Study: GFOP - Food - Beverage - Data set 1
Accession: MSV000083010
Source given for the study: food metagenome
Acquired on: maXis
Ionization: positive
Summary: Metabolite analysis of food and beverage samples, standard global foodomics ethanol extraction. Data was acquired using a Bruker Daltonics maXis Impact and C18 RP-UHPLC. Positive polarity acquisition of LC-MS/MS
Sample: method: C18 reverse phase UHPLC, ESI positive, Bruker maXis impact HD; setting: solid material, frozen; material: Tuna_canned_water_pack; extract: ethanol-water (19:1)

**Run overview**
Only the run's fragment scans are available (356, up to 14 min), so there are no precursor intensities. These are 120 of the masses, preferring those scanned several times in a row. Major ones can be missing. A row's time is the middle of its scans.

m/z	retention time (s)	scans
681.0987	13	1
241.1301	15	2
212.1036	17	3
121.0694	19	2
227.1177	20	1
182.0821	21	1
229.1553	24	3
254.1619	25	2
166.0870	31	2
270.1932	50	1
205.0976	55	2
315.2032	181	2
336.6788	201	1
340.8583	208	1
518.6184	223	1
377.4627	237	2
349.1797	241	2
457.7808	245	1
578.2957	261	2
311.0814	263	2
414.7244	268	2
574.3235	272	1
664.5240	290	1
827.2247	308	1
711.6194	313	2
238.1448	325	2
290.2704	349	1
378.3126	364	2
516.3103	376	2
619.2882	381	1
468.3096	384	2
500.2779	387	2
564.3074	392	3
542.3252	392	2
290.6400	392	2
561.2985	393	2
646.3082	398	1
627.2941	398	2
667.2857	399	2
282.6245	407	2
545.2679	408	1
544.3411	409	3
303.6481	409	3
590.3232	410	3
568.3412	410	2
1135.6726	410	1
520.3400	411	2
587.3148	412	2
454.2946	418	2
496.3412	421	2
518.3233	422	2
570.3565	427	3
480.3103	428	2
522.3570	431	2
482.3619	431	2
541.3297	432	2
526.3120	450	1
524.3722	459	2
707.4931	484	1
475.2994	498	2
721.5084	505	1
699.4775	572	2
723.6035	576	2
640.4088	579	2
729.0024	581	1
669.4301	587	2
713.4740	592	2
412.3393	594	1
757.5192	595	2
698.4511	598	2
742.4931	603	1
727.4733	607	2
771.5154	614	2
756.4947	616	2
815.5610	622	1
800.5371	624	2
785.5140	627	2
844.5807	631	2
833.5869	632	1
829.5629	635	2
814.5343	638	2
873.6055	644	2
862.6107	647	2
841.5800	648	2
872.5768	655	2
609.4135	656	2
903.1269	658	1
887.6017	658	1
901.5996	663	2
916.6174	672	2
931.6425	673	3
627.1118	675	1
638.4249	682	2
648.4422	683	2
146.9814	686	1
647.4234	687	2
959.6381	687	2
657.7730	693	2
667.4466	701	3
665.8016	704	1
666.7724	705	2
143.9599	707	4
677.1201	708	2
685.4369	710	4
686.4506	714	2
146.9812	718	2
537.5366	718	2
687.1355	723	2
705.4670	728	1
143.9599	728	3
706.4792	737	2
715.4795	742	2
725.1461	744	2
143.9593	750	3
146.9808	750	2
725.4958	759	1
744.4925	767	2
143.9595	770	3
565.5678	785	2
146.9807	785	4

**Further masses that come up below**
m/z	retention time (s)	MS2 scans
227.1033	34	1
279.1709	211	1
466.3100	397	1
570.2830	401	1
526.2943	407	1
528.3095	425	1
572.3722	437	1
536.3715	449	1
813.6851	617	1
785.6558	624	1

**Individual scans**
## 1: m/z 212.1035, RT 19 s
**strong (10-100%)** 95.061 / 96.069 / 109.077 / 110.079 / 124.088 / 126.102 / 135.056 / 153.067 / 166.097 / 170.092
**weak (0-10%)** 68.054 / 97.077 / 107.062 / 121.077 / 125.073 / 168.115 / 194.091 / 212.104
[M+H]+ of C9H13N3O3, probably N-Acetyl-3-methylhistidine, CC(=O)NC(Cc1cncn1C)C(=O)O.
Assigned peaks: 212.104: C9H14N3O3+ (precursor); 168.115: C8H14N3O+ (loss of CO2); 153.067: C7H9N2O2+ (*C(Cc1cncn1C)C(=O)O); 135.056: C7H7N2O+ (loss of C2H7NO2); 124.088: C6H10N3+ (loss of C3H4O3); 109.077: C6H9N2+; 107.062: C6H7N2+; 97.077: C5H9N2+ (*Cc1cncn1C); 95.061: C5H7N2+ (*Cc1cncn1C)
Ranked candidates for C9H13N3O3 [M+H]+: N-Acetyl-3-methylhistidine, CC(=O)NC(Cc1cncn1C)C(=O)O 78%; N-Acetyl-1-methyl-histidine, CC(=O)NC(Cc1cn(C)cn1)C(=O)O 3%; other 19%

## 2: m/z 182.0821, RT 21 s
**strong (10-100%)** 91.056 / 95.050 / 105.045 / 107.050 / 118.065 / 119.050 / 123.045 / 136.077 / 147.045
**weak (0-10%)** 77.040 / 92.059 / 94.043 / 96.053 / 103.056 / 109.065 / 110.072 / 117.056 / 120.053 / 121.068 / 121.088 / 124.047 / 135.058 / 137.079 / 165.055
[M+H]+ of Tyrosine (C9H11NO3); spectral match. NC(Cc1ccc(O)cc1)C(=O)O.
Assigned peaks: 165.055: C9H9O3+ (loss of NH3); 147.045: C9H7O2+ (loss of H2O + NH3); 136.077: C8H10NO+ tyrosine immonium; 123.045: C7H7O2+ (loss of C2H5NO); 119.050: C8H7O+ (loss of CH5NO2); 118.065: C8H8N+ (loss of CH2O2 + H2O); 117.056: C5H9O3+ (loss of C4H3N); 109.065: C7H9O+ (*Cc1ccc(O)cc1); 107.050: C7H7O+ hydroxybenzyl; 95.050: C6H7O+ (*c1ccc(O)cc1); 91.056: C7H7+ benzyl/tropylium; 77.040: C6H5+ phenyl

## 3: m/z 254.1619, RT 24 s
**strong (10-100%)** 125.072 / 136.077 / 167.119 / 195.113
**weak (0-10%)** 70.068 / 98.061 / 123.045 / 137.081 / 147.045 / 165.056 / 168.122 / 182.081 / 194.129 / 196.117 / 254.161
Tentatively Verpacamide A, NC(N)=NCCCC1NC(=O)C2CCCN2C1=O or a related isomer (C11H19N5O2, [M+H]+).
Assigned peaks: 254.161: C11H20N5O2+ (precursor); 195.113: C8H13N5O+•; 194.129: C10H16N3O+ (loss of CH4N2O); 167.119: C9H15N2O+ (loss of C2H5N3O); 136.077: C8H10NO+; 125.072: C6H9N2O+; 123.045: C7H7O2+; 98.061: C5H8NO+

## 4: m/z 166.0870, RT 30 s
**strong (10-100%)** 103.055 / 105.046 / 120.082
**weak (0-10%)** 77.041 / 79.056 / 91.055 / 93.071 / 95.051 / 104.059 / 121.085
Putatively Phenylalanine (C9H11NO2, [M+H]+): NC(Cc1ccccc1)C(=O)O.
Assigned peaks: 120.082: C8H10N+ phenylalanine immonium; 103.055: C8H7+ (loss of CH5NO2); 93.071: C7H9+ (*Cc1ccccc1); 91.055: C7H7+ benzyl/tropylium; 79.056: C6H7+ (*c1ccccc1)

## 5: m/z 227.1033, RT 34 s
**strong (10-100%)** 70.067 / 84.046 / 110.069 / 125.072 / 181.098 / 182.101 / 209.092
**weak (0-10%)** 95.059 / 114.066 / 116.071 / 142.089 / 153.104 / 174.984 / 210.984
Tentatively PyroGlu-Pro, O=C1CCC(C(=O)N2CCCC2C(=O)O)N1 or a related isomer (C10H14N2O4, [M+H]+). A better scan would help confirm this.
Assigned peaks: 181.098: C9H13N2O2+ (loss of CH2O2); 153.104: C8H13N2O+ (loss of C2H2O3); 125.072: C6H9N2O+; 116.071: C5H10NO2+

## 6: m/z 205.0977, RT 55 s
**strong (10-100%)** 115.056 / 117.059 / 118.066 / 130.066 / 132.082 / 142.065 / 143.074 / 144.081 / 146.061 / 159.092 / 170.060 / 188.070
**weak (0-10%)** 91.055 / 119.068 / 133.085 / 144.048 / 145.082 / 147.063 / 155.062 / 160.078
Putatively Tryptophan (C11H12N2O2, [M+H]+): NC(Cc1c[nH]c2ccccc12)C(=O)O.
Assigned peaks: 159.092: C10H11N2+ tryptophan immonium; 146.061: C9H8NO+ (loss of C2H5NO); 143.074: C10H9N+•; 132.082: C9H10N+ (*Cc1c[nH]c2ccccc12); 130.066: C9H8N+ indolylmethyl (quinolinium); 118.066: C8H8N+ (*c1c[nH]c2ccccc12); 117.059: C8H7N+•; 115.056: C9H7+ (loss of C2H6N2O2); 91.055: C7H7+

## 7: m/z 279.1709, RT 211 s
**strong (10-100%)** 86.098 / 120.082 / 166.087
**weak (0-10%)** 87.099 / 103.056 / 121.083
Tentatively H-Phe-Leu-OH, CC(C)CC(NC(=O)C(N)Cc1ccccc1)C(=O)O or a related isomer (C15H22N2O3, [M+H]+).
Assigned peaks: 166.087: C9H12NO2+; 120.082: C8H10N+; 103.056: C8H7+; 86.098: C5H12N+

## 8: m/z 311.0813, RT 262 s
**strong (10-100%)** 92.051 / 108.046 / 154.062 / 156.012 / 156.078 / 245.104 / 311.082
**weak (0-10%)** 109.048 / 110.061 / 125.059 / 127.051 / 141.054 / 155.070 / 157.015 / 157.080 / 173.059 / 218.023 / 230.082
[M+H]+ of C12H14N4O4S, probably Sulfadimethoxine, COc1cc(NS(=O)(=O)c2ccc(N)cc2)nc(OC)n1.
Assigned peaks: 311.082: C12H15N4O4S+ (precursor); 156.078: C6H10N3O2+ (*Nc1cc(OC)nc(OC)n1); 156.012: C6H6NO2S+ (*S(=O)(=O)c1ccc(N)cc1); 154.062: C6H8N3O2+ (*Nc1cc(OC)nc(OC)n1); 127.051: C5H7N2O2+; 108.046: C6H6NO+; 92.051: C6H6N+ (*c1ccc(N)cc1)
Ranked candidates for C12H14N4O4S [M+H]+: Sulfadimethoxine, COc1cc(NS(=O)(=O)c2ccc(N)cc2)nc(OC)n1 79%; sulphamoprine, COc1cc(OC)nc(NS(=O)(=O)c2ccc(N)cc2)n1 9%; Sulfadoxine, COc1ncnc(NS(=O)(=O)c2ccc(N)cc2)c1OC 5%; other 7%

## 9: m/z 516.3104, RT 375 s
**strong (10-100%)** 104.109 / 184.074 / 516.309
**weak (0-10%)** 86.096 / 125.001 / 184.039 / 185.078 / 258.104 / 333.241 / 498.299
Level 3: LPC 18:4 | C26H46NO7P | [M+H]+.
Assigned peaks: 516.309: C26H47NO7P+ (precursor); 125.001: C2H6O4P+

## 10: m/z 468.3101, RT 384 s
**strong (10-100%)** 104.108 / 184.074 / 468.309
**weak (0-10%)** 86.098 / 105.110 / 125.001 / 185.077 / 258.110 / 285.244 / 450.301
[M+H]+ of LPC 14:0, C22H46NO7P (rule-based lipid annotation).
Assigned peaks: 468.309: C22H47NO7P+ (precursor); 450.301: C22H45NO6P+ (loss of H2O); 285.244: C17H33O3+; 184.074: C5H15NO4P+; 125.001: C2H6O4P+; 104.108: C5H14NO+

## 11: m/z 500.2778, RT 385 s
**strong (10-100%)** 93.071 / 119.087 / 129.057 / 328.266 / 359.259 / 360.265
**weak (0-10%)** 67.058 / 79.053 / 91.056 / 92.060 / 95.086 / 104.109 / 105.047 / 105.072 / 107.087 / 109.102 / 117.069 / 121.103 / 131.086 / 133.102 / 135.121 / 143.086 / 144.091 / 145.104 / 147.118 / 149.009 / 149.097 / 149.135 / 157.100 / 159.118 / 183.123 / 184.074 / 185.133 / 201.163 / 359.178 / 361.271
Level 3: LPE 20:5 | C25H42NO7P | [M+H]+. The chain is known only by its carbons and double bonds.
Assigned peaks: 328.266: C22H34NO+; 159.118: C12H15+; 147.118: C11H15+; 133.102: C10H13+; 131.086: C10H11+; 129.057: C6H9O3+; 119.087: C9H11+; 109.102: C8H13+; 107.087: C8H11+; 95.086: C7H11+; 93.071: C7H9+

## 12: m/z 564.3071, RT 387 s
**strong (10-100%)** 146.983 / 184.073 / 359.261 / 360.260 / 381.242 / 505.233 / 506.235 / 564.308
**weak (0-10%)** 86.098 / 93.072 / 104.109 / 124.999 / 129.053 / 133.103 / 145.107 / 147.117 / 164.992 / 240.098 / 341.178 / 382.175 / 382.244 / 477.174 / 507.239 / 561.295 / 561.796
Probably LPC 20:5, C28H48NO7P, as [M+Na]+.
Assigned peaks: 564.308: C28H48NNaO7P+ (precursor); 359.261: C23H35O3+; 146.983: C2H5NaO4P+; 129.053: C4H10NaO3+; 86.098: C5H12N+

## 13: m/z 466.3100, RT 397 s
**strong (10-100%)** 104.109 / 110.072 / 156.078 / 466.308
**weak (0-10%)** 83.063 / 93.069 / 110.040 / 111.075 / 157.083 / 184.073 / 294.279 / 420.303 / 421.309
[M+H]+ of C28H39N3O3; probably His-C22:6, CCC=CCC=CCC=CCC=CCC=CCC=CCCC(=O)NC(Cc1ncc[nH]1)C(=O)O or a near isomer.
Assigned peaks: 466.308: C28H40N3O3+ (precursor); 420.303: C27H38N3O+ (loss of CH2O2); 156.078: C6H10N3O2+; 110.072: C5H8N3+
Ranked candidates for C28H39N3O3 [M+H]+: His-C22:6, CCC=CCC=CCC=CCC=CCC=CCC=CCCC(=O)NC(Cc1ncc[nH]1)C(=O)O 12%; other 88%

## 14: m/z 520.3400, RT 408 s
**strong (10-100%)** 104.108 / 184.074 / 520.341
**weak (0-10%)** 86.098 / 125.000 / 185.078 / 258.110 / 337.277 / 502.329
Lipid: LPC 18:2 (C26H50NO7P, [M+H]+). Double-bond position and branching are not determined.
Assigned peaks: 520.341: C26H51NO7P+ (precursor); 184.074: C5H15NO4P+; 125.000: C2H6O4P+; 104.108: C5H14NO+

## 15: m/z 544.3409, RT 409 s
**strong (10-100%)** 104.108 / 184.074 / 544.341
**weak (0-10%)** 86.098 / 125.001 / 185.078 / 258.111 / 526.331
[M+H]+ of LPC 20:4, C28H50NO7P (rule-based lipid annotation).
Assigned peaks: 544.341: C28H51NO7P+ (precursor); 184.074: C5H15NO4P+; 125.001: C2H6O4P+; 104.108: C5H14NO+

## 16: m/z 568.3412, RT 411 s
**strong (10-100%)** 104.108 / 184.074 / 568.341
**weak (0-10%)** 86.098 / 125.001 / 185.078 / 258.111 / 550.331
Fragments are those of a lysophosphatidylcholine. Mass fits LPC 22:6, C30H50NO7P, as [M+H]+.
Assigned peaks: 568.341: C30H51NO7P+ (precursor); 184.074: C5H15NO4P+; 125.001: C2H6O4P+; 104.108: C5H14NO+

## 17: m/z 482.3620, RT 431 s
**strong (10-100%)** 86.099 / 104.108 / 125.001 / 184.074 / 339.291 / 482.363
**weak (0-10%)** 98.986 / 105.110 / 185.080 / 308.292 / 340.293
Probably LPC O-16:0, C24H52NO6P, as [M+H]+.
Assigned peaks: 482.363: C24H53NO6P+ (precursor); 184.074: C5H15NO4P+; 125.001: C2H6O4P+; 104.108: C5H14NO+

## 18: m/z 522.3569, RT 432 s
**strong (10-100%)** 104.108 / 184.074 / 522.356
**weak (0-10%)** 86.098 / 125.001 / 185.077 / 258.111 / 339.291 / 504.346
Lipid: LPC 18:1 (C26H52NO7P, [M+H]+). Double-bond position and branching are not determined.
Assigned peaks: 522.356: C26H53NO7P+ (precursor); 339.291: C21H39O3+; 184.074: C5H15NO4P+; 125.001: C2H6O4P+; 104.108: C5H14NO+

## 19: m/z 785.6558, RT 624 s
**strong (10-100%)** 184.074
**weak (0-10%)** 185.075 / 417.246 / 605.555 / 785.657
SM 40:2;O2, C45H89N2O6P, [M+H]+; sphingomyelin by its class-specific fragments.
Assigned peaks: 785.657: C45H90N2O6P+ (precursor); 184.074: C5H15NO4P+

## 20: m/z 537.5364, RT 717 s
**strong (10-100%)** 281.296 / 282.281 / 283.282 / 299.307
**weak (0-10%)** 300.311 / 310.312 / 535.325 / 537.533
Tentatively N-[2-(hexadecanoylamino)ethyl]hexadecanamide, CCCCCCCCCCCCCCCC(=O)NCCNC(=O)CCCCCCCCCCCCCCC or a related isomer (C34H68N2O2, [M+H]+). Likely class: Fatty Acyls.
Assigned peaks: 282.281: C18H36NO+; 281.296: C18H37N2+

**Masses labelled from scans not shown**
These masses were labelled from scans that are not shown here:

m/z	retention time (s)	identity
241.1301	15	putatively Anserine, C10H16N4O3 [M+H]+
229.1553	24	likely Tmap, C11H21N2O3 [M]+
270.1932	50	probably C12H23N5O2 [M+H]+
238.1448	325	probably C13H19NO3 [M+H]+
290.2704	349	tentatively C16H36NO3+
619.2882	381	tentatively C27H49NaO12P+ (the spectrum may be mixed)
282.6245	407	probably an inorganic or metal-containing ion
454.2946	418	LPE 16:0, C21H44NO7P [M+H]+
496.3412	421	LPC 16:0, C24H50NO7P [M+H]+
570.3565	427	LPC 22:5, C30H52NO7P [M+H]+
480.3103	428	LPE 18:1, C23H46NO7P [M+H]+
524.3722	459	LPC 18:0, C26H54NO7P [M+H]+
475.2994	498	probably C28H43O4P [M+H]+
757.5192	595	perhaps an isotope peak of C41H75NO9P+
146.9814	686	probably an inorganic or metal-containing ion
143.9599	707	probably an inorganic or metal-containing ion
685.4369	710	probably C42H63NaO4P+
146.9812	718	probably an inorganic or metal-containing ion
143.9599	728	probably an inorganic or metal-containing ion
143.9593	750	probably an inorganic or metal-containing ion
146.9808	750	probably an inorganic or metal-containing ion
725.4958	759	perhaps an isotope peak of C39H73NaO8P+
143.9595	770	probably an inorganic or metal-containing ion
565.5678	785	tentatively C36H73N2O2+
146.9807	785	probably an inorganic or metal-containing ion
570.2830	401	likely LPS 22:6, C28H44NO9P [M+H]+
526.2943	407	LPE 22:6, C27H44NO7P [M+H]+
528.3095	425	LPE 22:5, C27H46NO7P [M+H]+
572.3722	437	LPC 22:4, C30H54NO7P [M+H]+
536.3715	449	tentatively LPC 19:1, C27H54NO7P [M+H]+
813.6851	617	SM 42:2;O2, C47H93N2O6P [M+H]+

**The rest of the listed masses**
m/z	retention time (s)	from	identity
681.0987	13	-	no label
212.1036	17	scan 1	likely N-Acetyl-3-methylhistidine, C9H13N3O3 [M+H]+
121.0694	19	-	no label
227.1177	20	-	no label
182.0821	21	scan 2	putatively Tyrosine, C9H11NO3 [M+H]+
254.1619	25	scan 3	tentatively Verpacamide A or an isomer, C11H19N5O2 [M+H]+
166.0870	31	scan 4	putatively Phenylalanine, C9H11NO2 [M+H]+
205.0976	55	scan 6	putatively Tryptophan, C11H12N2O2 [M+H]+
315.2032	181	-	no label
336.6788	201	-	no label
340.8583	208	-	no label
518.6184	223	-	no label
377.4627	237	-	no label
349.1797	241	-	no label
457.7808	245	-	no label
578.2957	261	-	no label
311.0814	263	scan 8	likely Sulfadimethoxine, C12H14N4O4S [M+H]+, often an added standard
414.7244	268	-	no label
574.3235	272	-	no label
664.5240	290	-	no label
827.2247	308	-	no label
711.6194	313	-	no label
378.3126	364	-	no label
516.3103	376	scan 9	LPC 18:4, C26H46NO7P [M+H]+
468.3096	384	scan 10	LPC 14:0, C22H46NO7P [M+H]+
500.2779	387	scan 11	LPE 20:5, C25H42NO7P [M+H]+
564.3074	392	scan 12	likely LPC 20:5, C28H48NO7P [M+Na]+
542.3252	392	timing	probably [M+H]+ of the molecule that gives 564.3074 (likely LPC 20:5)
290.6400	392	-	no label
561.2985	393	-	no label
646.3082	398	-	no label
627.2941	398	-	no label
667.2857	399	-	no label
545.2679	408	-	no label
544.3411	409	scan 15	LPC 20:4, C28H50NO7P [M+H]+
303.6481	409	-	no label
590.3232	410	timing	probably [M+Na]+ of the molecule that gives 568.3412 (LPC 22:6)
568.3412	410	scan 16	LPC 22:6, C30H50NO7P [M+H]+
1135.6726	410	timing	probably [2M+H]+ of the molecule that gives 568.3412 (LPC 22:6)
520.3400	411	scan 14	LPC 18:2, C26H50NO7P [M+H]+
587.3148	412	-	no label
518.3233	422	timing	probably [M+Na]+ of the molecule that gives 496.3412 (LPC 16:0)
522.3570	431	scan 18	LPC 18:1, C26H52NO7P [M+H]+
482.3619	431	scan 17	likely LPC O-16:0, C24H52NO6P [M+H]+
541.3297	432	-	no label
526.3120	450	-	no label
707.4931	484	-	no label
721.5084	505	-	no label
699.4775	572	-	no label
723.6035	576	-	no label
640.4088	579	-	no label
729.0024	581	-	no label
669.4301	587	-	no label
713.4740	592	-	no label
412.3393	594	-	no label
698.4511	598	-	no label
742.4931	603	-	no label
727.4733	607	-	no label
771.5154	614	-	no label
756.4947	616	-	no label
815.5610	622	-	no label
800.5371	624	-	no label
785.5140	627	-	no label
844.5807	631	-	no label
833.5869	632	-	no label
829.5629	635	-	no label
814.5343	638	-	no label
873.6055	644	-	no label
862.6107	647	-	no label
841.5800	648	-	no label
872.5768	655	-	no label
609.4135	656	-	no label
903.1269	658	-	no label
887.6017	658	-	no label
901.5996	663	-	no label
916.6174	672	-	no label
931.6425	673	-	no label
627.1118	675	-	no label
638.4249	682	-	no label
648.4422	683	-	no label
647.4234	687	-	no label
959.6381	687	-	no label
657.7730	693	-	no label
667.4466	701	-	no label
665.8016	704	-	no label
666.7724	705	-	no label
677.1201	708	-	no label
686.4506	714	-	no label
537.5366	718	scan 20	tentatively N-[2-(hexadecanoylamino)ethyl]hexadecanamide or an isomer, C34H68N2O2 [M+H]+, usually a lab contaminant
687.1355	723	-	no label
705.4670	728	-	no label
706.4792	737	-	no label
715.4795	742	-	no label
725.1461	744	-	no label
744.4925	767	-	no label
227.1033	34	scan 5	tentatively PyroGlu-Pro or an isomer, C10H14N2O4 [M+H]+
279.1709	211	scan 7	tentatively H-Phe-Leu-OH or an isomer, C15H22N2O3 [M+H]+
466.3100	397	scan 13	likely His-C22:6 or an isomer, C28H39N3O3 [M+H]+
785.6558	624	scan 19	SM 40:2;O2, C45H89N2O6P [M+H]+

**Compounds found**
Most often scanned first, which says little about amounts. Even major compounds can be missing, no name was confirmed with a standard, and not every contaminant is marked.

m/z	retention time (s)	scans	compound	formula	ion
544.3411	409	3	LPC 20:4	C28H50NO7P	[M+H]+
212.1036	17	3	likely N-Acetyl-3-methylhistidine	C9H13N3O3	[M+H]+
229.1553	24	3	likely Tmap	C11H21N2O3	[M]+
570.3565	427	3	LPC 22:5	C30H52NO7P	[M+H]+
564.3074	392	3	likely LPC 20:5	C28H48NO7P	[M+Na]+
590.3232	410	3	LPC 22:6	C30H50NO7P	probably [M+Na]+
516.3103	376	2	LPC 18:4	C26H46NO7P	[M+H]+
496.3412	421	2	LPC 16:0	C24H50NO7P	[M+H]+
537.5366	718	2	tentatively N-[2-(hexadecanoylamino)ethyl]hexadecanamide or an isomer, usually a lab contaminant	C34H68N2O2	[M+H]+
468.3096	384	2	LPC 14:0	C22H46NO7P	[M+H]+
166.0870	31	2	putatively Phenylalanine	C9H11NO2	[M+H]+
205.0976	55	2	putatively Tryptophan	C11H12N2O2	[M+H]+
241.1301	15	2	putatively Anserine	C10H16N4O3	[M+H]+
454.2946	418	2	LPE 16:0	C21H44NO7P	[M+H]+
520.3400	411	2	LPC 18:2	C26H50NO7P	[M+H]+
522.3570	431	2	LPC 18:1	C26H52NO7P	[M+H]+
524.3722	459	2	LPC 18:0	C26H54NO7P	[M+H]+
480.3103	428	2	LPE 18:1	C23H46NO7P	[M+H]+
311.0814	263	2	likely Sulfadimethoxine, often an added standard	C12H14N4O4S	[M+H]+
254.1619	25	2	tentatively Verpacamide A or an isomer	C11H19N5O2	[M+H]+
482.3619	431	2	likely LPC O-16:0	C24H52NO6P	[M+H]+
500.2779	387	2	LPE 20:5	C25H42NO7P	[M+H]+
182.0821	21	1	putatively Tyrosine	C9H11NO3	[M+H]+
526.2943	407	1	LPE 22:6	C27H44NO7P	[M+H]+
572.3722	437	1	LPC 22:4	C30H54NO7P	[M+H]+
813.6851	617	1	SM 42:2;O2	C47H93N2O6P	[M+H]+
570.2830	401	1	likely LPS 22:6	C28H44NO9P	[M+H]+
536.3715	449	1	tentatively LPC 19:1	C27H54NO7P	[M+H]+
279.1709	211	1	tentatively H-Phe-Leu-OH or an isomer	C15H22N2O3	[M+H]+
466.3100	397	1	likely His-C22:6 or an isomer	C28H39N3O3	[M+H]+
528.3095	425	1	LPE 22:5	C27H46NO7P	[M+H]+
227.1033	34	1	tentatively PyroGlu-Pro or an isomer	C10H14N2O4	[M+H]+
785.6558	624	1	SM 40:2;O2	C45H89N2O6P	[M+H]+